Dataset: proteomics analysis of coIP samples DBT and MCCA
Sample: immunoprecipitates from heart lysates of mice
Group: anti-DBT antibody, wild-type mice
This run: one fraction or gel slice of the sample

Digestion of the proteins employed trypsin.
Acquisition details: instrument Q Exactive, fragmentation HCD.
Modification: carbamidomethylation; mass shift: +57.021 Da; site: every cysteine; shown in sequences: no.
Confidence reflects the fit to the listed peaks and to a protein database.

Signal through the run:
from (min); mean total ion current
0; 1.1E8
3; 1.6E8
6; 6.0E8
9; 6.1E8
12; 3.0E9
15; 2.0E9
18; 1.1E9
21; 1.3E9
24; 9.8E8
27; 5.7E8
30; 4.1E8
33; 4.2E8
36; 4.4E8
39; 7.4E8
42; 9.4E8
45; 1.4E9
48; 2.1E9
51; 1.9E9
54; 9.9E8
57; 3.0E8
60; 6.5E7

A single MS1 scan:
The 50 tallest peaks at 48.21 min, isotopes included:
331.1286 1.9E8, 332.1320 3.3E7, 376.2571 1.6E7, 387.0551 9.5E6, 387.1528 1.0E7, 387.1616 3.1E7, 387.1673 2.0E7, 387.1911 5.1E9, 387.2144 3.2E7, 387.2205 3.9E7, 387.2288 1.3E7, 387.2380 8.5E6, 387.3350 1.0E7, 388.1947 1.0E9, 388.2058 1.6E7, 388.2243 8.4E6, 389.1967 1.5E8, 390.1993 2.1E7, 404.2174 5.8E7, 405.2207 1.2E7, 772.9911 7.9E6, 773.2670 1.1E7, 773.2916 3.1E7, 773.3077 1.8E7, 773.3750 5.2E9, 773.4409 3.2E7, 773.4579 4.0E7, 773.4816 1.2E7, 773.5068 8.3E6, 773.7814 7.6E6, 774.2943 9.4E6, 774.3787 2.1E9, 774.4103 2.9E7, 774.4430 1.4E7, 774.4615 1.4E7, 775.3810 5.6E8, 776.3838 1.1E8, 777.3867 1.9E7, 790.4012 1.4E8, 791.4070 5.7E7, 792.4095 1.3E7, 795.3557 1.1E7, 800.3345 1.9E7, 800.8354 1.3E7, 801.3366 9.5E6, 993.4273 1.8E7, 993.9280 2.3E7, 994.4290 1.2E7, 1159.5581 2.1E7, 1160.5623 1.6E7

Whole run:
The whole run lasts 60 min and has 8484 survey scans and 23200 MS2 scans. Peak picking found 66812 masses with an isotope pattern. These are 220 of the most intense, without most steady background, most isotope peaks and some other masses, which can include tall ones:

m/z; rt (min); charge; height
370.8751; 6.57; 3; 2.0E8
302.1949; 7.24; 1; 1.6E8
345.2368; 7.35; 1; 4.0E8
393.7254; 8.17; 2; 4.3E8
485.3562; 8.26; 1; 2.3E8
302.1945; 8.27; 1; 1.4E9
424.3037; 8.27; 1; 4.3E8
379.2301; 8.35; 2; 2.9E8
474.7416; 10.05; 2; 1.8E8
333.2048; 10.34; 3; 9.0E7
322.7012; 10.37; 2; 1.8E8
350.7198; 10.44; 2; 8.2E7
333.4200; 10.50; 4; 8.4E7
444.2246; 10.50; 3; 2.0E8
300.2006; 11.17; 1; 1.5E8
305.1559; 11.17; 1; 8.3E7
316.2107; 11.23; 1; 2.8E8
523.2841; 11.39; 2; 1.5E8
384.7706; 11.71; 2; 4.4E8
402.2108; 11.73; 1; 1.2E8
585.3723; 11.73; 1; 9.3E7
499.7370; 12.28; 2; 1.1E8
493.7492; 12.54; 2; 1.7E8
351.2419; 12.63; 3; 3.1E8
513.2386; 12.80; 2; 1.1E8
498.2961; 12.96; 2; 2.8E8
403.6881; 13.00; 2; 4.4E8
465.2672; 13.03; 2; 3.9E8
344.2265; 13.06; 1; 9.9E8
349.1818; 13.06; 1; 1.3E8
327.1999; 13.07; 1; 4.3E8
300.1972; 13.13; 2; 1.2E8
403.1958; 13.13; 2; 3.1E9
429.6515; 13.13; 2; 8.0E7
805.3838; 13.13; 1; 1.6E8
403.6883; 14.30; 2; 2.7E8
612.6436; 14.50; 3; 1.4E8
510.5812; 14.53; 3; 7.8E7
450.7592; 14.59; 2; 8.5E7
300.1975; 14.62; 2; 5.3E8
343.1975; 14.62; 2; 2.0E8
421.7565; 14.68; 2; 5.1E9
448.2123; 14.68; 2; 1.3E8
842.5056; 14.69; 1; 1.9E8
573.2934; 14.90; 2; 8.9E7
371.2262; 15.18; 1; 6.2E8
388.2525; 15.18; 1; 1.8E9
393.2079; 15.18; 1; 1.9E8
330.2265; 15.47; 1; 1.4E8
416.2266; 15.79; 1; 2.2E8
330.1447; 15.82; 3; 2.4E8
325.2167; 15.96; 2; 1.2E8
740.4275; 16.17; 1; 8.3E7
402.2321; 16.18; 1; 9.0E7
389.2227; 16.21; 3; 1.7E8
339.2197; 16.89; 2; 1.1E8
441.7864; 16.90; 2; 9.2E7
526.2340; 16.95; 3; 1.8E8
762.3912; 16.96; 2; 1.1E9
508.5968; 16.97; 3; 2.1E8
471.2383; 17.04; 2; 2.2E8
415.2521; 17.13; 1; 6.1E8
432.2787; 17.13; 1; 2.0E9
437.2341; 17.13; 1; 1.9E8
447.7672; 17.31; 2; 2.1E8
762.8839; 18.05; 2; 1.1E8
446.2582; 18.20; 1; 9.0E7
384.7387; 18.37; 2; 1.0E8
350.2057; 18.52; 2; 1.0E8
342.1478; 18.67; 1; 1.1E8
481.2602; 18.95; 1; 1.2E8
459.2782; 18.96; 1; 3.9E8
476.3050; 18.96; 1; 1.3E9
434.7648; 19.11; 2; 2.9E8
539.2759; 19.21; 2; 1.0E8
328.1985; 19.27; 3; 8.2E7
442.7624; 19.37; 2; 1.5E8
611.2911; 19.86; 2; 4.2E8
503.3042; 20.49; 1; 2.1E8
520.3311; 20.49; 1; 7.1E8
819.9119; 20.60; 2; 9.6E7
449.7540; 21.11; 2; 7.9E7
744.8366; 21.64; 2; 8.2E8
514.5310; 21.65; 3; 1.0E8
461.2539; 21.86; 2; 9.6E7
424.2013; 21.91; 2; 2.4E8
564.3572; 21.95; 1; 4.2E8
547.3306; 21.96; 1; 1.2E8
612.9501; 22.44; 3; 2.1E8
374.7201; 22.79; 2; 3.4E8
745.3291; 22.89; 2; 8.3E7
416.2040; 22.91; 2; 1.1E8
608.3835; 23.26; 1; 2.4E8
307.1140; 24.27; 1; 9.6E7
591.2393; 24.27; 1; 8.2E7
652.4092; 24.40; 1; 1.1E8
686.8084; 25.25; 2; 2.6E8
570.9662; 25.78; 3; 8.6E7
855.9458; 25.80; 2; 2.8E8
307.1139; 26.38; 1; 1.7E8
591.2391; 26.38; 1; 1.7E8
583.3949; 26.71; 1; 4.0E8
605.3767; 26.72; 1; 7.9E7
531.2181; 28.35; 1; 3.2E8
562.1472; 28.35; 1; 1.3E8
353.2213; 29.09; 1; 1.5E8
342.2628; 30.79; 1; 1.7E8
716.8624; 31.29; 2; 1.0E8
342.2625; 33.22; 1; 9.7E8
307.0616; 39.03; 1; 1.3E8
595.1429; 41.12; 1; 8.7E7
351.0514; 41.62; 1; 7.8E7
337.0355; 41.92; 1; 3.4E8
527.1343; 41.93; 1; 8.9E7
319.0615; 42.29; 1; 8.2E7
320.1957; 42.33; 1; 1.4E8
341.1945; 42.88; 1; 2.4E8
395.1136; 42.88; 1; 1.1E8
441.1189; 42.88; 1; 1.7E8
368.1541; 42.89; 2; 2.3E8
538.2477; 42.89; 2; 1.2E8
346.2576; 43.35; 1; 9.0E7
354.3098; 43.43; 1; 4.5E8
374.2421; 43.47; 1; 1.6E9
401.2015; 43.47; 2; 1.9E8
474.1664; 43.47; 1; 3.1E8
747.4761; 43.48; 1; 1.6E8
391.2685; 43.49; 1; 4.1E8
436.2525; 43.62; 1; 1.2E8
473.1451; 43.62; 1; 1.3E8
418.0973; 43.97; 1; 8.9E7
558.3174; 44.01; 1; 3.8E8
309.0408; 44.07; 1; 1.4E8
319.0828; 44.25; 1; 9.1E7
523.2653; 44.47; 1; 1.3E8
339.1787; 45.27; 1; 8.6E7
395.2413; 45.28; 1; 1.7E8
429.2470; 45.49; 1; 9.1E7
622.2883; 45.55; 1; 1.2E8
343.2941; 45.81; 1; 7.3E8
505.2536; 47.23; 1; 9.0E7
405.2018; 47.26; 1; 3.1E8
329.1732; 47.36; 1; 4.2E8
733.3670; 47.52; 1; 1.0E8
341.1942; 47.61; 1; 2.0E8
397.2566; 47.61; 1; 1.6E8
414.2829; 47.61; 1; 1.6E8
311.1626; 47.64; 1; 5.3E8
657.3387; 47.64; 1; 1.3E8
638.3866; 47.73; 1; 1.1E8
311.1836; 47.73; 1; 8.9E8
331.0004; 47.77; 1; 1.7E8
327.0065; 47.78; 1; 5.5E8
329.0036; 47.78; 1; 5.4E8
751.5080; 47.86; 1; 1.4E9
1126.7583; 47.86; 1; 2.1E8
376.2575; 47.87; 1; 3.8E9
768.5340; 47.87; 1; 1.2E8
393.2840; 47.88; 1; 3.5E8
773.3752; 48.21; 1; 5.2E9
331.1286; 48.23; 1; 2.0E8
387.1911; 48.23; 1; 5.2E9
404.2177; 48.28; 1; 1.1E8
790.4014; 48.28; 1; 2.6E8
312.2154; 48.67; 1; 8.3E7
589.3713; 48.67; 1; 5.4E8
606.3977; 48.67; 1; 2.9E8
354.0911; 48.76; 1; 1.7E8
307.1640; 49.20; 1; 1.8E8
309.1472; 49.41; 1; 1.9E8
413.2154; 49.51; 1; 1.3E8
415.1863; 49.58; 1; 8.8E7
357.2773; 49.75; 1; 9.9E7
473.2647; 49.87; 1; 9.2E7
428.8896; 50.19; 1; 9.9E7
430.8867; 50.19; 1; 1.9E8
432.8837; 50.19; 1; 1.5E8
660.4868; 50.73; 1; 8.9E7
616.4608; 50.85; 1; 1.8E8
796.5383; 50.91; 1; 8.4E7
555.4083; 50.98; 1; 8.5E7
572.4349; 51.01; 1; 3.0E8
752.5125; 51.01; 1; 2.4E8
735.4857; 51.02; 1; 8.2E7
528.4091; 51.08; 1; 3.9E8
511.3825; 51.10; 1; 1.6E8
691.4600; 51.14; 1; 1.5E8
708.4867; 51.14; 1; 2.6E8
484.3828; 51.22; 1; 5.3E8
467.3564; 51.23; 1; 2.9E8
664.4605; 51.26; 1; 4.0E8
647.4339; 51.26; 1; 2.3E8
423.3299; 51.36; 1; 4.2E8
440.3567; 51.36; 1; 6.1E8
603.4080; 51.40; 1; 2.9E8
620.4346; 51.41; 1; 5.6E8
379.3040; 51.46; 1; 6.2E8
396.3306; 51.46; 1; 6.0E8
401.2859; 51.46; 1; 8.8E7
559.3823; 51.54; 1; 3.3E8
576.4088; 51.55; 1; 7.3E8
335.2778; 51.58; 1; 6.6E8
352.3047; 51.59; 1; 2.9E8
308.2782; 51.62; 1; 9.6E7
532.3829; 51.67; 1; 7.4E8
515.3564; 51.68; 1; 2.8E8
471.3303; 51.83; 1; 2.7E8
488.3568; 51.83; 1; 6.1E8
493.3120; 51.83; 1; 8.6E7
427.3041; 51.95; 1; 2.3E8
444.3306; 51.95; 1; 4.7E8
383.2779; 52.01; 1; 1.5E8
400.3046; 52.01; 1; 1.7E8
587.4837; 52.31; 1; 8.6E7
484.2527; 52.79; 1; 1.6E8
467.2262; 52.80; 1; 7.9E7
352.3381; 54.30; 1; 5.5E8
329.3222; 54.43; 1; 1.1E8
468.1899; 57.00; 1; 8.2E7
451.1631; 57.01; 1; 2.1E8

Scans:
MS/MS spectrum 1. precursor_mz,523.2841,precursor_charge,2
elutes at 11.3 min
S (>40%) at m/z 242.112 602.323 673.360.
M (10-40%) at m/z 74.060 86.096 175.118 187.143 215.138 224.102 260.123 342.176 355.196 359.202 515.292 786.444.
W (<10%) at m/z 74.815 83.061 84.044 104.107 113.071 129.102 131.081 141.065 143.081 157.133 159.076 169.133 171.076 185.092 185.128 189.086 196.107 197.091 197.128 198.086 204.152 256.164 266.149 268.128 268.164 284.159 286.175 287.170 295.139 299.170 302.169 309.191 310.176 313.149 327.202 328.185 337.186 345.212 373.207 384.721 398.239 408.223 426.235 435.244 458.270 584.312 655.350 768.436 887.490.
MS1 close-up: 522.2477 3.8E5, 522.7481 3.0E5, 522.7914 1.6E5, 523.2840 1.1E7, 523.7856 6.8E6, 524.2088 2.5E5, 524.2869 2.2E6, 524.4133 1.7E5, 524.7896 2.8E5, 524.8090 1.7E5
Ranking:
#1 ASTLASGVPSR, 0.99
Labelled peaks:
m/z 175.118: y1
m/z 359.202: y3
m/z 458.270: y4
m/z 515.292: y5
m/z 602.323: y6
m/z 673.360: y7
m/z 337.186: y7²⁺
m/z 786.444: y8
m/z 887.490: y9
m/z 159.076: b2
m/z 260.123: b3
m/z 373.207: b4
m/z 342.176: y3-NH3
m/z 584.312: y6-H2O
m/z 655.350: y7-H2O
m/z 768.436: y8-H2O
m/z 384.721: y8-H2O²⁺
m/z 435.244: y9-H2O²⁺
m/z 141.065: b2-H2O
m/z 242.112: b3-H2O
m/z 355.196: b4-H2O
m/z 426.235: b5-H2O
m/z 131.081: a2
m/z 345.212: a4
m/z 157.133: internal LA-CO
m/z 169.133: internal VP-CO
m/z 171.076: internal ST-H2O
m/z 185.092: internal PS
m/z 185.128: internal LA
m/z 187.143: internal TL-CO
m/z 189.086: internal ST
m/z 197.128: internal VP
m/z 215.138: internal TL
m/z 266.149: internal VPS-H2O
m/z 268.164: internal TLA-H2O
m/z 284.159: internal VPS
m/z 286.175: internal TLA
m/z 302.169: internal STL
m/z 74.060: imm. T
m/z 86.096: imm. L/I

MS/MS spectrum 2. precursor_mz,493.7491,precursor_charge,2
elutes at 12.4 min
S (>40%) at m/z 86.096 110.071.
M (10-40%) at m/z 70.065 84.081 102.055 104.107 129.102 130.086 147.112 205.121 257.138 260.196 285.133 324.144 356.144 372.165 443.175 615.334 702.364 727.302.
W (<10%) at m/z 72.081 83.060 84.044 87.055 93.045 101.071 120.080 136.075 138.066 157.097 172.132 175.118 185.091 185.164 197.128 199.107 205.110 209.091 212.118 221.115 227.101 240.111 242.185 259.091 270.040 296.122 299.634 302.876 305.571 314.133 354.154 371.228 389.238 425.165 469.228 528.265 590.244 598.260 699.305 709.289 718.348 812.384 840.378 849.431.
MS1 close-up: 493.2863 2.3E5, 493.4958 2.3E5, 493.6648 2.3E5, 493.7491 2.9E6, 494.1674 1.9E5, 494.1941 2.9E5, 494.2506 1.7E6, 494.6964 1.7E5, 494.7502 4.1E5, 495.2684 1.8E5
Ranking:
#1 HFSPEELK, 0.99
Protein: Alpha-crystallin B chain (Cryab, P23927)
Labelled peaks:
m/z 147.112: y1
m/z 260.196: y2
m/z 389.238: y3
m/z 615.334: y5
m/z 702.364: y6
m/z 849.431: y7
m/z 285.133: b2
m/z 372.165: b3
m/z 598.260: b5
m/z 299.634: b5²⁺
m/z 727.302: b6
m/z 840.378: b7
m/z 129.102: y1-H2O
m/z 130.086: y1-NH3
m/z 242.185: y2-H2O
m/z 371.228: y3-H2O
m/z 354.154: b3-H2O
m/z 709.289: b6-H2O
m/z 257.138: a2
m/z 699.305: a6
m/z 157.097: internal SP-CO
m/z 185.091: internal SP
m/z 199.107: internal PE-CO
m/z 209.091: internal PE-H2O
m/z 227.101: internal PE
m/z 259.091: internal EE
m/z 296.122: internal SPE-H2O
m/z 314.133: internal SPE
m/z 356.144: internal PEE
m/z 443.175: internal SPEE
m/z 469.228: internal PEEL
m/z 70.065: imm. P
m/z 84.044: imm. E-H2O
m/z 84.081: imm. K-NH3
m/z 86.096: imm. L/I
m/z 102.055: imm. E
m/z 110.071: imm. H
m/z 120.080: imm. F

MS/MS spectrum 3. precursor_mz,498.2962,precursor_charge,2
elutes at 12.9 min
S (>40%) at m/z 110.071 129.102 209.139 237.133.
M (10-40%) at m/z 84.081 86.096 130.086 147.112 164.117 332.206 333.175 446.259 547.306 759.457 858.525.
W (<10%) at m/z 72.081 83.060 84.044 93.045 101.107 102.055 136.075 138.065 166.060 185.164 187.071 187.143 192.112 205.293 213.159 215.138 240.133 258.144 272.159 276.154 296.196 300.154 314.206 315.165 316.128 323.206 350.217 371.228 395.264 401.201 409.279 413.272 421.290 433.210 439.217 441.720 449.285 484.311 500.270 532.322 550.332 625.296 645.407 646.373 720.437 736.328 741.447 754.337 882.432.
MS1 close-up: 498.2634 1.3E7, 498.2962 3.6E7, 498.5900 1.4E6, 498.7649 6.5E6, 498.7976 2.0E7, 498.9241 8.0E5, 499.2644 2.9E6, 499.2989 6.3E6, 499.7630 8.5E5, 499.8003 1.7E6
Ranking:
#1 HVLVTLGEK, 0.99
Protein: Myosin light polypeptide 6 (Myl6, Q60605)
Labelled peaks:
m/z 147.112: y1
m/z 276.154: y2
m/z 333.175: y3
m/z 446.259: y4
m/z 547.306: y5
m/z 646.373: y6
m/z 759.457: y7
m/z 858.525: y8
m/z 237.133: b2
m/z 350.217: b3
m/z 449.285: b4
m/z 550.332: b5
m/z 720.437: b7
m/z 129.102: y1-H2O
m/z 130.086: y1-NH3
m/z 258.144: y2-H2O
m/z 315.165: y3-H2O
m/z 741.447: y7-H2O
m/z 371.228: y7-H2O²⁺
m/z 532.322: b5-H2O
m/z 645.407: b6-H2O
m/z 323.206: b6-H2O²⁺
m/z 209.139: a2
m/z 421.290: a4
m/z 185.164: internal VL-CO
m/z 187.071: internal GE
m/z 187.143: internal TL-CO
m/z 213.159: internal VL
m/z 215.138: internal TL
m/z 272.159: internal TLG
m/z 296.196: internal LVT-H2O
m/z 300.154: internal LGE
m/z 314.206: internal LVT
m/z 401.201: internal TLGE
m/z 413.272: internal VLVT
m/z 72.081: imm. V
m/z 84.044: imm. E-H2O
m/z 84.081: imm. K-NH3
m/z 86.096: imm. L/I
m/z 101.107: imm. K
m/z 102.055: imm. E
m/z 110.071: imm. H

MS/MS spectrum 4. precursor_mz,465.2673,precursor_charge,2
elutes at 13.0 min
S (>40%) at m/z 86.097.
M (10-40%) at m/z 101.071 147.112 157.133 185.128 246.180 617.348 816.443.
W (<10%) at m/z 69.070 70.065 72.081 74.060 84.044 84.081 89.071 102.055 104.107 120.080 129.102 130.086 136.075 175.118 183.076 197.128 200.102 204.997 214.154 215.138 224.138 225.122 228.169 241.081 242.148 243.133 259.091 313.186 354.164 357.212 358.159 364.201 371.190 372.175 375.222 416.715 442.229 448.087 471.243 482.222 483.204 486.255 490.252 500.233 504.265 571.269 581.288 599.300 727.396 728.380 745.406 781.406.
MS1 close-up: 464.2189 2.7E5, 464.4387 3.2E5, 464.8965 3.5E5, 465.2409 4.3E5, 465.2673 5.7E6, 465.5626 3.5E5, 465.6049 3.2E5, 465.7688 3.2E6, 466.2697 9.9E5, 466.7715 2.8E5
Ranking:
#1 IAQLEEVK, 0.99
Protein: ATP synthase peripheral stalk subunit b, mitochondrial (Atp5pb, Q9CQQ7)
Labelled peaks:
m/z 147.112: y1
m/z 246.180: y2
m/z 375.222: y3
m/z 504.265: y4
m/z 617.348: y5
m/z 745.406: y6
m/z 816.443: y7
m/z 185.128: b2
m/z 313.186: b3
m/z 129.102: y1-H2O
m/z 130.086: y1-NH3
m/z 228.169: y2-H2O
m/z 357.212: y3-H2O
m/z 486.255: y4-H2O
m/z 727.396: y6-H2O
m/z 728.380: y6-NH3
m/z 364.201: y6-H2O²⁺
m/z 157.133: a2
m/z 200.102: internal AQ
m/z 214.154: internal QL-CO
m/z 215.138: internal LE-CO
m/z 225.122: internal LE-H2O
m/z 241.081: internal EE-H2O
m/z 242.148: internal QL
m/z 243.133: internal LE
m/z 259.091: internal EE
m/z 354.164: internal LEE-H2O
m/z 358.159: internal EEV
m/z 371.190: internal QLE
m/z 372.175: internal LEE
m/z 442.229: internal AQLE
m/z 471.243: internal LEEV
m/z 500.233: internal QLEE
m/z 72.081: imm. V
m/z 84.044: imm. E-H2O
m/z 84.081: imm. K-NH3
m/z 86.097: imm. L/I
m/z 101.071: imm. Q
m/z 102.055: imm. E

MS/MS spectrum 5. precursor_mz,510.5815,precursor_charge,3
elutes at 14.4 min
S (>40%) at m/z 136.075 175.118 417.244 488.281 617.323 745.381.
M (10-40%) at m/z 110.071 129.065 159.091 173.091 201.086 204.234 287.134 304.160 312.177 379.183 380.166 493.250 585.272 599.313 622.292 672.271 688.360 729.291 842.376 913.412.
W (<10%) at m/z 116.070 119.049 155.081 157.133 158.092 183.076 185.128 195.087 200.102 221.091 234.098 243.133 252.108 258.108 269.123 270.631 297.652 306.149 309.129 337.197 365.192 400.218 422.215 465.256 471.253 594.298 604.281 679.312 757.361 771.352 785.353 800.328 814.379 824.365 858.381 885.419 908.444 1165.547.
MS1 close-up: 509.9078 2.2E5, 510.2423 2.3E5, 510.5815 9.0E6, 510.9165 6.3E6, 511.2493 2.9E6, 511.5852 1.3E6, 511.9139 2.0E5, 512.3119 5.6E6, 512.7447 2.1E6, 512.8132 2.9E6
Ranking:
#1 IGGHGAEYGAEALER, 0.98
Protein: Hemoglobin subunit alpha (Hba, P01942) (or a close relative)
Labelled peaks:
m/z 175.118: y1
m/z 304.160: y2
m/z 417.244: y3
m/z 488.281: y4
m/z 617.323: y5
m/z 688.360: y6
m/z 745.381: y7
m/z 908.444: y8
m/z 1165.547: y11
m/z 365.192: b4
m/z 422.215: b5
m/z 493.250: b6
m/z 622.292: b7
m/z 785.353: b8
m/z 842.376: b9
m/z 913.412: b10
m/z 158.092: y1-NH3
m/z 287.134: y2-NH3
m/z 400.218: y3-NH3
m/z 471.253: y4-NH3
m/z 599.313: y5-H2O
m/z 604.281: b7-H2O
m/z 824.365: b9-H2O
m/z 337.197: a4
m/z 465.256: a6
m/z 594.298: a7
m/z 757.361: a8
m/z 814.379: a9
m/z 885.419: a10
m/z 129.065: internal GA
m/z 157.133: internal AL-CO
m/z 173.091: internal AE-CO
m/z 183.076: internal AE-H2O
m/z 185.128: internal AL
m/z 195.087: internal GH
m/z 201.086: internal AE
m/z 221.091: internal YG
m/z 243.133: internal LE
m/z 252.108: internal GGH
m/z 258.108: internal GAE
m/z 309.129: internal GGHG
m/z 110.071: imm. H
m/z 136.075: imm. Y

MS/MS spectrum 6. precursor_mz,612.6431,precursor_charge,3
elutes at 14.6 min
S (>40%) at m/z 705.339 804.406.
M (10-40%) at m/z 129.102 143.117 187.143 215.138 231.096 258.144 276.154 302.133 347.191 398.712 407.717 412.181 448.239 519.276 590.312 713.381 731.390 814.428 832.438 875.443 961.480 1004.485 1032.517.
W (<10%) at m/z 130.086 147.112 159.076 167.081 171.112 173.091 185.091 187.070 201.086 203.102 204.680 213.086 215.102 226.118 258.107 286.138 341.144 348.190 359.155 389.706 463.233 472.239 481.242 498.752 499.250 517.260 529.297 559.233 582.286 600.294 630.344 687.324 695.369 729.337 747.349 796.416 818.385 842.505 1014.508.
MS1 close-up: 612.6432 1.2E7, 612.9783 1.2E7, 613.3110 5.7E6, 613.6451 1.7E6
Ranking:
#1 TLKGETTTEAVDAATAEK, 0.99
Protein: Immunoglobulin G-binding protein G (spg, P06654, Streptococcus sp.), a common contaminant
Labelled peaks:
m/z 147.112: y1
m/z 276.154: y2
m/z 347.191: y3
m/z 448.239: y4
m/z 519.276: y5
m/z 590.312: y6
m/z 705.339: y7
m/z 804.406: y8
m/z 875.443: y9
m/z 1004.485: y10
m/z 747.349: y15²⁺
m/z 215.138: b2
m/z 529.297: b5
m/z 630.344: b6
m/z 731.390: b7
m/z 832.438: b8
m/z 961.480: b9
m/z 481.242: b9²⁺
m/z 1032.517: b10
m/z 129.102: y1-H2O
m/z 130.086: y1-NH3
m/z 258.144: y2-H2O
m/z 687.324: y7-H2O
m/z 713.381: b7-H2O
m/z 814.428: b8-H2O
m/z 407.717: b8-H2O²⁺
m/z 472.239: b9-H2O²⁺
m/z 1014.508: b10-H2O
m/z 187.143: a2
m/z 143.117: internal AV-CO
m/z 159.076: internal GE-CO
m/z 171.112: internal AV
m/z 173.091: internal AT
m/z 185.091: internal TT-H2O
m/z 187.070: internal GE
m/z 201.086: internal EA
m/z 203.102: internal TT
m/z 213.086: internal ET-H2O
m/z 215.102: internal VD
m/z 231.096: internal ET
m/z 258.107: internal DAA
m/z 286.138: internal AVD
m/z 302.133: internal TEA
m/z 359.155: internal DAAT

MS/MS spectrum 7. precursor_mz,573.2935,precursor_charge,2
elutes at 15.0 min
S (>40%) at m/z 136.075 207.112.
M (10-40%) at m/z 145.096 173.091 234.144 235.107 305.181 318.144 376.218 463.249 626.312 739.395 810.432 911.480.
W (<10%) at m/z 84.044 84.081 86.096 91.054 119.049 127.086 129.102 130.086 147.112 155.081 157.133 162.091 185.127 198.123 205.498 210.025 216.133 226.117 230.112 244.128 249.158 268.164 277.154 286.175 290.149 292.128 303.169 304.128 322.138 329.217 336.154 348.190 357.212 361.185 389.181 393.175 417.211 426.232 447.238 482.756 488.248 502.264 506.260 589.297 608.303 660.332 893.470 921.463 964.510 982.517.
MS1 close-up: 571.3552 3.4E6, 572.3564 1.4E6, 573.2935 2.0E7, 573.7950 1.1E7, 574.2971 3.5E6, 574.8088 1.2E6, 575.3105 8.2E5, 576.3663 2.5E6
Ranking:
#1 YATALYSAASK, 0.99
Protein: ATP synthase peripheral stalk subunit OSCP, mitochondrial (Atp5po, Q9DB20)
Labelled peaks:
m/z 147.112: y1
m/z 234.144: y2
m/z 305.181: y3
m/z 376.218: y4
m/z 463.249: y5
m/z 626.312: y6
m/z 739.395: y7
m/z 810.432: y8
m/z 911.480: y9
m/z 982.517: y10
m/z 235.107: b2
m/z 336.154: b3
m/z 129.102: y1-H2O
m/z 130.086: y1-NH3
m/z 216.133: y2-H2O
m/z 608.303: y6-H2O
m/z 893.470: y9-H2O
m/z 447.238: y9-H2O²⁺
m/z 964.510: y10-H2O
m/z 482.756: y10-H2O²⁺
m/z 318.144: b3-H2O
m/z 389.181: b4-H2O
m/z 502.264: b5-H2O
m/z 207.112: a2
m/z 145.096: internal AT-CO
m/z 155.081: internal AT-H2O
m/z 157.133: internal AL-CO
m/z 173.091: internal AT
m/z 185.127: internal AL
m/z 226.117: internal ATA-H2O
m/z 230.112: internal SAA
m/z 244.128: internal ATA
m/z 249.158: internal LY-CO
m/z 268.164: internal TAL-H2O
m/z 277.154: internal LY
m/z 286.175: internal TAL
m/z 304.128: internal YSA-H2O
m/z 322.138: internal YSA
m/z 348.190: internal ALY
m/z 357.212: internal ATAL
m/z 393.175: internal YSAA
m/z 84.081: imm. K-NH3
m/z 86.096: imm. L/I
m/z 136.075: imm. Y

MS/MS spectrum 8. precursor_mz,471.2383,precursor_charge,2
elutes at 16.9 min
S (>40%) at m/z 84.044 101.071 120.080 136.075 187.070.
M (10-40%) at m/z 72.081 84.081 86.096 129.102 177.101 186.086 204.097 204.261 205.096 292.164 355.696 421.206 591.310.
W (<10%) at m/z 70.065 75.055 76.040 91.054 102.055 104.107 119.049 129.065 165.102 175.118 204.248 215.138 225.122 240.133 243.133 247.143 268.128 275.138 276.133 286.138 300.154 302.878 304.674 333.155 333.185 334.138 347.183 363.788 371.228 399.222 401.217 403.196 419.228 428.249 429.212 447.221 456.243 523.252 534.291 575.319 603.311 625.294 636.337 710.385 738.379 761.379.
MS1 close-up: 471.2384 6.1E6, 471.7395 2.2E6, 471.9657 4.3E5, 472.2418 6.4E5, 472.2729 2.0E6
Ranking:
#1 YKELGFQG, 0.99
Protein: Myoglobin (Mb, P04247)
Labelled peaks:
m/z 76.040: y1
m/z 204.097: y2
m/z 292.164: b2
m/z 421.206: b3
m/z 534.291: b4
m/z 591.310: b5
m/z 738.379: b6
m/z 186.086: y2-H2O
m/z 187.070: y2-NH3
m/z 333.155: y3-H2O
m/z 334.138: y3-NH3
m/z 761.379: y7-NH3
m/z 275.138: b2-NH3
m/z 403.196: b3-H2O
m/z 710.385: a6
m/z 177.101: internal GF-CO
m/z 205.096: internal GF
m/z 215.138: internal EL-CO
m/z 225.122: internal EL-H2O
m/z 243.133: internal EL
m/z 276.133: internal FQ
m/z 300.154: internal ELG
m/z 371.228: internal KEL
m/z 428.249: internal KELG
m/z 447.221: internal ELGF
m/z 84.044: imm. E-H2O
m/z 84.081: imm. K-NH3
m/z 86.096: imm. L/I
m/z 101.071: imm. Q
m/z 102.055: imm. E
m/z 120.080: imm. F
m/z 136.075: imm. Y

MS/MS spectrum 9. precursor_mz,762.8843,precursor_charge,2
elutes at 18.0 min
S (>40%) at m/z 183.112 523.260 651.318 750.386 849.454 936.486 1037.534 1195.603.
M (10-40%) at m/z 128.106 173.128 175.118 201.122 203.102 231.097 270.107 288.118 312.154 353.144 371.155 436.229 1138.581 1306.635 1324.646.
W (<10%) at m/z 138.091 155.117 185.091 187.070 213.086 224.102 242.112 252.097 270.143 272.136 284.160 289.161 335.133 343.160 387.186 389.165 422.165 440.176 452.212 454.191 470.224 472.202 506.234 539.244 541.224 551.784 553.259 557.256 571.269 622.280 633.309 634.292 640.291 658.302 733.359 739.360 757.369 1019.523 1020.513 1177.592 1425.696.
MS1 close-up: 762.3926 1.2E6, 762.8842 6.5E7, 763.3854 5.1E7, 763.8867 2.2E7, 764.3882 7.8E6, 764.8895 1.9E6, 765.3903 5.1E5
Ranking:
#1 VTQ(deam)GTTSVVQSFNR, 0.99
Labelled peaks:
m/z 175.118: y1
m/z 289.161: y2
m/z 436.229: y3
m/z 523.260: y4
m/z 651.318: y5
m/z 750.386: y6
m/z 849.454: y7
m/z 936.486: y8
m/z 1037.534: y9
m/z 1138.581: y10
m/z 1195.603: y11
m/z 1324.646: y12
m/z 1425.696: y13
m/z 201.122: b2
m/z 387.186: b4
m/z 272.136: y2-NH3
m/z 506.234: y4-NH3
m/z 633.309: y5-H2O
m/z 634.292: y5-NH3
m/z 733.359: y6-NH3
m/z 1019.523: y9-H2O
m/z 1020.513: y9-NH3
m/z 1177.592: y11-H2O
m/z 1306.635: y12-H2O
m/z 183.112: b2-H2O
m/z 312.154: b3-H2O
m/z 470.224: b5-H2O
m/z 571.269: b6-H2O
m/z 658.302: b7-H2O
m/z 757.369: b8-H2O
m/z 173.128: a2
m/z 185.091: internal TT-H2O
m/z 187.070: internal Q(deam)G
m/z 203.102: internal TT
m/z 213.086: internal TQ(deam)-H2O
m/z 231.097: internal TQ(deam)
m/z 270.107: internal TQ(deam)G-H2O
m/z 288.118: internal TQ(deam)G
m/z 389.165: internal TQ(deam)GT

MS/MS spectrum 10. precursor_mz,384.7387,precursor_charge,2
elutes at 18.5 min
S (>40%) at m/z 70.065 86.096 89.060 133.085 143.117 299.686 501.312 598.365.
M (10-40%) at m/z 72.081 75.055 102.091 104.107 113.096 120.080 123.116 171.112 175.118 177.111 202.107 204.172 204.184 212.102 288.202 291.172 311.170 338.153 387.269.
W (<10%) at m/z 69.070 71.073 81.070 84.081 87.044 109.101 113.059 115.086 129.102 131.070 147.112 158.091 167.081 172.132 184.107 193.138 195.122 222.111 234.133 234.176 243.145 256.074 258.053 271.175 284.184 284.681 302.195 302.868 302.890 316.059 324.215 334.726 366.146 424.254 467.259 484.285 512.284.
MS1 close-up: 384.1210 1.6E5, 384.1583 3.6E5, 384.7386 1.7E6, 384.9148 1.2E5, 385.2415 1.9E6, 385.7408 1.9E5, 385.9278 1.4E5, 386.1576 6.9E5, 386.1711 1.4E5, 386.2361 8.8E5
Ranking:
#1 GIPNVLR, 0.95
Protein: Cytochrome b-c1 complex subunit 8 (Uqcrq, Q9CQ69)
Labelled peaks:
m/z 175.118: y1
m/z 288.202: y2
m/z 387.269: y3
m/z 501.312: y4
m/z 598.365: y5
m/z 299.686: y5²⁺
m/z 171.112: b2
m/z 158.091: y1-NH3
m/z 271.175: y2-NH3
m/z 484.285: y4-NH3
m/z 291.172: y5-NH3²⁺
m/z 143.117: a2
m/z 184.107: internal PN-CO
m/z 212.102: internal PN
m/z 311.170: internal PNV
m/z 424.254: internal IPNV
m/z 70.065: imm. P
m/z 72.081: imm. V
m/z 86.096: imm. L/I

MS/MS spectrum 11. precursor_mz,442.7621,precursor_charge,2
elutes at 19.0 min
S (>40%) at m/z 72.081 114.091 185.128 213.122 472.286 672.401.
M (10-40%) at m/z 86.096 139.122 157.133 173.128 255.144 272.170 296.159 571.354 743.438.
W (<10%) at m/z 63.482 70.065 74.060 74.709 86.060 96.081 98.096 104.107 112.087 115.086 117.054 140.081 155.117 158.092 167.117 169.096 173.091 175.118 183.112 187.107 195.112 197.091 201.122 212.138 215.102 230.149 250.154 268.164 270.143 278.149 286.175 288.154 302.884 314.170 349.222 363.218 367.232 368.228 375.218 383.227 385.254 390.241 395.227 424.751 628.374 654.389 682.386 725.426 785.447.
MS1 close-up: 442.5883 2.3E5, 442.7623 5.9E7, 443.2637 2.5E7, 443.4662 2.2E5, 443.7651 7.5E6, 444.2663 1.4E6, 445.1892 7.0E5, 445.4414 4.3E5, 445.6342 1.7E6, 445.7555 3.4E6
Ranking:
#1 (ac)-VATVSLPR, 0.85
Protein: Trypsin (P00761, Sus scrofa), a common contaminant
Labelled peaks:
m/z 175.118: y1
m/z 272.170: y2
m/z 385.254: y3
m/z 472.286: y4
m/z 571.354: y5
m/z 672.401: y6
m/z 743.438: y7
m/z 213.122: b2
m/z 314.170: b3
m/z 158.092: y1-NH3
m/z 255.144: y2-NH3
m/z 368.228: y3-NH3
m/z 654.389: y6-H2O
m/z 725.426: y7-H2O
m/z 363.218: y7-H2O²⁺
m/z 195.112: b2-H2O
m/z 296.159: b3-H2O
m/z 395.227: b4-H2O
m/z 114.091: a1
m/z 185.128: a2
m/z 286.175: a3
m/z 169.096: internal VS-H2O
m/z 173.091: internal AT
m/z 173.128: internal TV-CO
m/z 183.112: internal TV-H2O
m/z 187.107: internal VS
m/z 201.122: internal TV
m/z 270.143: internal TVS-H2O
m/z 288.154: internal TVS
m/z 70.065: imm. P
m/z 72.081: imm. V
m/z 74.060: imm. T
m/z 86.096: imm. L/I
m/z 112.087: imm. R-NH3

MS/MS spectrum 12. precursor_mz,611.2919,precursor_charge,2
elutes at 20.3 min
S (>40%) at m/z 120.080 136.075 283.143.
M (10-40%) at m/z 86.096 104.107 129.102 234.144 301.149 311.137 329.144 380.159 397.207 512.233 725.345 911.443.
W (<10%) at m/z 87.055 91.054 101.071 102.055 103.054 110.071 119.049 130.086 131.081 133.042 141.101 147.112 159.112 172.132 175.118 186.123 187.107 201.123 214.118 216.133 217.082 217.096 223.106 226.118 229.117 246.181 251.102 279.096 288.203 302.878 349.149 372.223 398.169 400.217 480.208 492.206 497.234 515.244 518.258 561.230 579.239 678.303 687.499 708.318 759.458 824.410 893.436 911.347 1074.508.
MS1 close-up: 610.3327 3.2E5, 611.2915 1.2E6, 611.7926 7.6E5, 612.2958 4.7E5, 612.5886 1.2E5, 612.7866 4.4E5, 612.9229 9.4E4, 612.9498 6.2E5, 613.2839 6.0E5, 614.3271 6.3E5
Ranking:
#1 FYSVNVDYSK, 0.99
Protein: Cytochrome c oxidase subunit NDUFA4 (Ndufa4, Q62425)
Labelled peaks:
m/z 147.112: y1
m/z 234.144: y2
m/z 397.207: y3
m/z 512.233: y4
m/z 725.345: y6
m/z 824.410: y7
m/z 911.443: y8
m/z 1074.508: y9
m/z 311.137: b2
m/z 398.169: b3
m/z 497.234: b4
m/z 129.102: y1-H2O
m/z 130.086: y1-NH3
m/z 216.133: y2-H2O
m/z 708.318: y6-NH3
m/z 893.436: y8-H2O
m/z 380.159: b3-H2O
m/z 283.143: a2
m/z 159.112: internal SV-CO
m/z 186.123: internal VN-CO
m/z 187.107: internal SV
m/z 214.118: internal VN
m/z 223.106: internal YS-CO
m/z 251.102: internal YS
m/z 279.096: internal DY
m/z 301.149: internal SVN
m/z 329.144: internal NVD
m/z 400.217: internal SVNV
m/z 492.206: internal NVDY
m/z 87.055: imm. N
m/z 120.080: imm. F
m/z 136.075: imm. Y

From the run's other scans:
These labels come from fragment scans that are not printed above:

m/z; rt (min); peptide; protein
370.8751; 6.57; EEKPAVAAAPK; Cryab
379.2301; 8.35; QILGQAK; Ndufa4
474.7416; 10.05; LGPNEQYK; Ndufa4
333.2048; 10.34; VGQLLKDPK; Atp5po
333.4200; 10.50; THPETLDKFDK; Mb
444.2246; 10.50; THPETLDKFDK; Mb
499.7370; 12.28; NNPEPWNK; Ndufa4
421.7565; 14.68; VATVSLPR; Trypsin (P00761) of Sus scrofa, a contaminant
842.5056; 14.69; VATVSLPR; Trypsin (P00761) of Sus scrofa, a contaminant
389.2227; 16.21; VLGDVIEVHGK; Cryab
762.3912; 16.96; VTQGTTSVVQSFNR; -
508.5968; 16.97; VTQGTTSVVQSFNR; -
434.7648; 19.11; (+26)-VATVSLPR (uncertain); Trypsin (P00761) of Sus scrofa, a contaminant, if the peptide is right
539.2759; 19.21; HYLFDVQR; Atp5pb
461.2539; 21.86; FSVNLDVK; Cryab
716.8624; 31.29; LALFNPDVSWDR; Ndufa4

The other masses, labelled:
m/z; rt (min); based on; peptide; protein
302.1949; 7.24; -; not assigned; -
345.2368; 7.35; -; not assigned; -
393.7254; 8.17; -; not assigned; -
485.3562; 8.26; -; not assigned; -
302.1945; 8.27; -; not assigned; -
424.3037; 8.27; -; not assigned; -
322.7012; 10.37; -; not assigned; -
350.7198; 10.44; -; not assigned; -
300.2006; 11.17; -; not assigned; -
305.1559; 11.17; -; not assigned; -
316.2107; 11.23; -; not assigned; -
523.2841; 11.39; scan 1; ASTLASGVPSR; -
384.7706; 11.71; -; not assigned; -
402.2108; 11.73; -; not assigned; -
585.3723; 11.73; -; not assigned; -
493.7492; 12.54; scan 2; HFSPEELK; Cryab
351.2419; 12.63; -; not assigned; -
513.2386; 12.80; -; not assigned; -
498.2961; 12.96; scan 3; HVLVTLGEK; Myl6
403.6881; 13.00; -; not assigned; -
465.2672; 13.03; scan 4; IAQLEEVK; Atp5pb
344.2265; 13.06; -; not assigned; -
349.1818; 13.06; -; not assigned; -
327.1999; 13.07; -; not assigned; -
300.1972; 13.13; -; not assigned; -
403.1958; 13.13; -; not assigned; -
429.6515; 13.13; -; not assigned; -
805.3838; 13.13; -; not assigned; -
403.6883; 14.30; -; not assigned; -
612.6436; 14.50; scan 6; TLKGETTTEAVDAATAEK; spg of Streptococcus sp., a contaminant
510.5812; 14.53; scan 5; IGGHGAEYGAEALER; Hba (or a close relative)
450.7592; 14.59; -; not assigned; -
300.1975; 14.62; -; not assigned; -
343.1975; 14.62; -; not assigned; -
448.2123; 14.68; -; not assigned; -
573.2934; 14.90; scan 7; YATALYSAASK; Atp5po
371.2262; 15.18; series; likely a PEG-type polymer or detergent, in a series 44.026 Da apart in neutral mass; -
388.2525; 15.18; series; likely a PEG-type polymer or detergent, in a series 44.026 Da apart in neutral mass; -
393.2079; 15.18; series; likely a PEG-type polymer or detergent, in a series 44.026 Da apart in neutral mass; -
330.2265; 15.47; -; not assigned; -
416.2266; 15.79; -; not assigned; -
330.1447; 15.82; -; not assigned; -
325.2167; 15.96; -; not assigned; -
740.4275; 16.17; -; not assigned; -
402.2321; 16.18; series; likely a PEG-type polymer or detergent, in a series 44.026 Da apart in neutral mass; -
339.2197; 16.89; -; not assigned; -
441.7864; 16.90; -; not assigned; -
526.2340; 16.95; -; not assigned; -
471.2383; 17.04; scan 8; YKELGFQG; Mb
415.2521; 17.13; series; likely a PEG-type polymer or detergent, in a series 44.026 Da apart in neutral mass; -
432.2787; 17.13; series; likely a PEG-type polymer or detergent, in a series 44.026 Da apart in neutral mass; -
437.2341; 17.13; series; likely a PEG-type polymer or detergent, in a series 44.026 Da apart in neutral mass; -
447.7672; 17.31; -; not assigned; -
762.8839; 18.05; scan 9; VTQ(deam)GTTSVVQSFNR; -
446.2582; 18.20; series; likely a PEG-type polymer or detergent, in a series 44.026 Da apart in neutral mass; -
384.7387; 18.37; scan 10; GIPNVLR; Uqcrq
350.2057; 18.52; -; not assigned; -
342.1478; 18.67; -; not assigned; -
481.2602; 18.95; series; likely a PEG-type polymer or detergent, in a series 44.026 Da apart in neutral mass; -
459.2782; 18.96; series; likely a PEG-type polymer or detergent, in a series 44.026 Da apart in neutral mass; -
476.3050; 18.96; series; likely a PEG-type polymer or detergent, in a series 44.026 Da apart in neutral mass; -
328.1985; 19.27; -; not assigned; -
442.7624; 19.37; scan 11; (ac)-VATVSLPR; Trypsin (P00761) of Sus scrofa, a contaminant
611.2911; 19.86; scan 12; FYSVNVDYSK; Ndufa4
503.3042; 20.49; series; likely a PEG-type polymer or detergent, in a series 44.026 Da apart in neutral mass; -
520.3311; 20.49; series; likely a PEG-type polymer or detergent, in a series 44.026 Da apart in neutral mass; -
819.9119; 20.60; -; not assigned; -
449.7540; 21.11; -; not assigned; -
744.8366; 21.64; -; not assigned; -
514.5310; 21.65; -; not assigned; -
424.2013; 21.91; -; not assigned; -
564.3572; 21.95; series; likely a PEG-type polymer or detergent, in a series 44.026 Da apart in neutral mass; -
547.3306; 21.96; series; likely a PEG-type polymer or detergent, in a series 44.026 Da apart in neutral mass; -
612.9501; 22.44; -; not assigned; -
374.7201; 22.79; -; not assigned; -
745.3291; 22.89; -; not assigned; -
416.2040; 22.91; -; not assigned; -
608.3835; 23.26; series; likely a PEG-type polymer or detergent, in a series 44.026 Da apart in neutral mass; -
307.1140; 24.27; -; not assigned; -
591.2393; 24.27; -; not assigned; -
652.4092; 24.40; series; likely a PEG-type polymer or detergent, in a series 44.026 Da apart in neutral mass; -
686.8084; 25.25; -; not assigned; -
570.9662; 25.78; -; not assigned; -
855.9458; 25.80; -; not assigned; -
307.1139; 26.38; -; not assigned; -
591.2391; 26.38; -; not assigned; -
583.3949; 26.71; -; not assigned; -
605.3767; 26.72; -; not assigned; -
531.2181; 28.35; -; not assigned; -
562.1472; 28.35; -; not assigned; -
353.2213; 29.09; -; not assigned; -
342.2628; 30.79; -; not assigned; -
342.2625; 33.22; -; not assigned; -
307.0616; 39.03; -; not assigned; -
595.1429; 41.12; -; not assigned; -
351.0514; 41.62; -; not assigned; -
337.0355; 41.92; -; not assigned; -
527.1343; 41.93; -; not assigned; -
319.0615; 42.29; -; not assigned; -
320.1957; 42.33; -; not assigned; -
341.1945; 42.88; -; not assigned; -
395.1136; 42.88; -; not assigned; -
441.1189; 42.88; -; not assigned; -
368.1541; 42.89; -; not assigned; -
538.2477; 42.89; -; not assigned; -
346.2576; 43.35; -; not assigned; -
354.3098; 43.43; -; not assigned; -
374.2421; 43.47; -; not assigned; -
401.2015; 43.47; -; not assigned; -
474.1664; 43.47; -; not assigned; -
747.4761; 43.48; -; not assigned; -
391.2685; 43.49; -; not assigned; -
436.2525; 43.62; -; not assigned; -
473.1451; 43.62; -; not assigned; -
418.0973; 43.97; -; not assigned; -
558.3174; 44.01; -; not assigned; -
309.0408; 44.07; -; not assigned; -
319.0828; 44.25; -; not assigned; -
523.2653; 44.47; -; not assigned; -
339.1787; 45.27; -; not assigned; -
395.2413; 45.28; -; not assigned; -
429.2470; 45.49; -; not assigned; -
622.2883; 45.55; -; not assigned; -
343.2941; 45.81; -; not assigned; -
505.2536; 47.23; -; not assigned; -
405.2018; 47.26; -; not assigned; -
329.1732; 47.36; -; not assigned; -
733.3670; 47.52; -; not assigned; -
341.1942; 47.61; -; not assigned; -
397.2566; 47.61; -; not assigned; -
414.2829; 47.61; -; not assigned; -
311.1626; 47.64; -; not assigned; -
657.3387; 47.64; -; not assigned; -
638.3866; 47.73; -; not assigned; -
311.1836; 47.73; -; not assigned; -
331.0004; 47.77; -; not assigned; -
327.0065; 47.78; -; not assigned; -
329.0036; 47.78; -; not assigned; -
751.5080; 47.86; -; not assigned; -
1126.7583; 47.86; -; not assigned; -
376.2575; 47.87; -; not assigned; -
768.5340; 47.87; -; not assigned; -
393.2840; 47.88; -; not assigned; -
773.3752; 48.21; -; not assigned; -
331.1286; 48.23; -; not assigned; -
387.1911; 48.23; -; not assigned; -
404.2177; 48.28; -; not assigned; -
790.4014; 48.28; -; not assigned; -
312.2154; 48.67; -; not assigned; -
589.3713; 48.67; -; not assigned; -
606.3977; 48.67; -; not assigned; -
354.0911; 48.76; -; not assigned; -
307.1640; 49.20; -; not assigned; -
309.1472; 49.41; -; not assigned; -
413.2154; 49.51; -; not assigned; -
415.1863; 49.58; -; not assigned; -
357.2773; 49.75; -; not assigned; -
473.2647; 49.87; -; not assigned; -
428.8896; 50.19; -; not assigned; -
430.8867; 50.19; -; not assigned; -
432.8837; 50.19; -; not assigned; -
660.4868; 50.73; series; likely a PEG-type polymer or detergent, in a series 44.026 Da apart in neutral mass; -
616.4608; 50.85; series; likely a PEG-type polymer or detergent, in a series 44.026 Da apart in neutral mass; -
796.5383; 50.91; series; likely a PEG-type polymer or detergent, in a series 44.026 Da apart in neutral mass; -
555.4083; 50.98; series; likely a PEG-type polymer or detergent, in a series 44.026 Da apart in neutral mass; -
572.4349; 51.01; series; likely a PEG-type polymer or detergent, in a series 44.026 Da apart in neutral mass; -
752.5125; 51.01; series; likely a PEG-type polymer or detergent, in a series 44.026 Da apart in neutral mass; -
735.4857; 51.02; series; likely a PEG-type polymer or detergent, in a series 44.026 Da apart in neutral mass; -
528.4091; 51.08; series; likely a PEG-type polymer or detergent, in a series 44.026 Da apart in neutral mass; -
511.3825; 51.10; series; likely a PEG-type polymer or detergent, in a series 44.026 Da apart in neutral mass; -
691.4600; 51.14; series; likely a PEG-type polymer or detergent, in a series 44.026 Da apart in neutral mass; -
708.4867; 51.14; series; likely a PEG-type polymer or detergent, in a series 44.026 Da apart in neutral mass; -
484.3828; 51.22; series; likely a PEG-type polymer or detergent, in a series 44.026 Da apart in neutral mass; -
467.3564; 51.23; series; likely a PEG-type polymer or detergent, in a series 44.026 Da apart in neutral mass; -
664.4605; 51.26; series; likely a PEG-type polymer or detergent, in a series 44.026 Da apart in neutral mass; -
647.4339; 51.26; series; likely a PEG-type polymer or detergent, in a series 44.026 Da apart in neutral mass; -
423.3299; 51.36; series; likely a PEG-type polymer or detergent, in a series 44.026 Da apart in neutral mass; -
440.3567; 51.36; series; likely a PEG-type polymer or detergent, in a series 44.026 Da apart in neutral mass; -
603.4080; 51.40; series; likely a PEG-type polymer or detergent, in a series 44.026 Da apart in neutral mass; -
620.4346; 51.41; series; likely a PEG-type polymer or detergent, in a series 44.026 Da apart in neutral mass; -
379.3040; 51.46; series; likely a PEG-type polymer or detergent, in a series 44.026 Da apart in neutral mass; -
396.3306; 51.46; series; likely a PEG-type polymer or detergent, in a series 44.026 Da apart in neutral mass; -
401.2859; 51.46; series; likely a PEG-type polymer or detergent, in a series 44.026 Da apart in neutral mass; -
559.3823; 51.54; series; likely a PEG-type polymer or detergent, in a series 44.026 Da apart in neutral mass; -
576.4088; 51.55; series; likely a PEG-type polymer or detergent, in a series 44.026 Da apart in neutral mass; -
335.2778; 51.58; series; likely a PEG-type polymer or detergent, in a series 44.026 Da apart in neutral mass; -
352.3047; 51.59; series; likely a PEG-type polymer or detergent, in a series 44.026 Da apart in neutral mass; -
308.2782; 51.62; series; likely a PEG-type polymer or detergent, in a series 44.026 Da apart in neutral mass; -
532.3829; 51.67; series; likely a PEG-type polymer or detergent, in a series 44.026 Da apart in neutral mass; -
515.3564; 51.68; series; likely a PEG-type polymer or detergent, in a series 44.026 Da apart in neutral mass; -
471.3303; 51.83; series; likely a PEG-type polymer or detergent, in a series 44.026 Da apart in neutral mass; -
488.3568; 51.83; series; likely a PEG-type polymer or detergent, in a series 44.026 Da apart in neutral mass; -
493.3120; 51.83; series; likely a PEG-type polymer or detergent, in a series 44.026 Da apart in neutral mass; -
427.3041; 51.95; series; likely a PEG-type polymer or detergent, in a series 44.026 Da apart in neutral mass; -
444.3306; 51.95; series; likely a PEG-type polymer or detergent, in a series 44.026 Da apart in neutral mass; -
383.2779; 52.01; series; likely a PEG-type polymer or detergent, in a series 44.026 Da apart in neutral mass; -
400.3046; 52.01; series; likely a PEG-type polymer or detergent, in a series 44.026 Da apart in neutral mass; -
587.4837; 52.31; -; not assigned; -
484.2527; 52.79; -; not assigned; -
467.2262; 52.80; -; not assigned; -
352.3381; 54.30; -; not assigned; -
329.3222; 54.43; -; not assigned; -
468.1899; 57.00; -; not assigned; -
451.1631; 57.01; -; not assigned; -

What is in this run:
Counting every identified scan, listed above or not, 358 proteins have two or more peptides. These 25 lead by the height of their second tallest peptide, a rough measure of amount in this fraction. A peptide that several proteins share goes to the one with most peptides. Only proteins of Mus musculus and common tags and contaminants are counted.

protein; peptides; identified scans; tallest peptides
Cytochrome c oxidase subunit NDUFA4 (Ndufa4, Q62425); 14; 70; 4.2E8 2.9E8 1.8E8
Myoglobin (Mb, P04247); 16; 61; 2.2E8 2.0E8 6.7E7
Alpha-crystallin B chain (Cryab, P23927); 19; 59; 2.0E8 1.7E8 1.7E8
Myosin light polypeptide 6 (Myl6, Q60605); 10; 40; 2.8E8 1.4E8 6.2E7
ATP synthase peripheral stalk subunit b, mitochondrial (Atp5pb, Q9CQQ7); 22; 73; 3.9E8 1.0E8 6.9E7
ATP synthase peripheral stalk subunit OSCP, mitochondrial (Atp5po, Q9DB20); 18; 68; 1.2E8 9.0E7 8.9E7
Trypsin (P00761, Sus scrofa), a common contaminant; 9; 76; 5.1E9 7.9E7 1.1E7
Cytochrome b-c1 complex subunit 8 (Uqcrq, Q9CQ69); 8; 21; 1.0E8 6.2E7 5.7E7
Hemoglobin subunit alpha (Hba, P01942); 12; 25; 7.8E7 6.0E7 5.1E7
Beta-globin (Hbb-bs, A8DUK4); 15; 43; 7.3E7 5.8E7 4.3E7
Mitochondrial pyruvate carrier 1 (Mpc1, P63030); 5; 8; 6.2E7 5.4E7 5.8E6
Albumin (ALB, P02769, Bos taurus), a common contaminant; 41; 82; 8.9E7 5.1E7 4.3E7
Keratin, type I cytoskeletal 10 (KRT10, P13645, Homo sapiens), a common contaminant; 36; 65; 1.1E8 5.1E7 4.3E7
ADP/ATP translocase 1 (Slc25a4, P48962); 21; 35; 9.1E7 4.9E7 2.8E7
Fatty acid-binding protein, heart (Fabp3, P11404); 8; 17; 5.9E7 4.5E7 2.3E7
Myosin light chain 4 (Myl4, P09541); 14; 26; 4.6E7 4.2E7 2.5E7
Mitochondrial pyruvate carrier 2 (Mpc2, Q9D023); 8; 27; 4.2E7 4.1E7 2.9E7
Cysteine and glycine-rich protein 3 (Csrp3, P50462); 17; 41; 5.1E7 3.8E7 2.9E7
Keratin, type II cytoskeletal 1 (KRT1, P04264, Homo sapiens), a common contaminant; 36; 69; 6.5E7 3.4E7 3.1E7
Immunoglobulin G-binding protein G (spg, P06654, Streptococcus sp.), a common contaminant; 16; 42; 1.4E8 3.2E7 1.6E7
Thioredoxin-dependent peroxide reductase, mitochondrial (Prdx3, P20108); 10; 17; 4.2E7 3.2E7 1.6E7
Peroxiredoxin-1 (Prdx1, P35700); 14; 20; 3.7E7 2.9E7 2.0E7
Histone H3.3 (H3-3a, P84244) (or a close relative); 4; 5; 3.8E7 2.9E7 5.1E6
ATP synthase F(0) complex subunit g, mitochondrial (Atp5mg, Q9CPQ8); 8; 21; 4.4E7 2.8E7 7.2E6
Ras-related protein Rab-1A (Rab1a, P62821); 12; 17; 3.5E7 2.8E7 2.6E7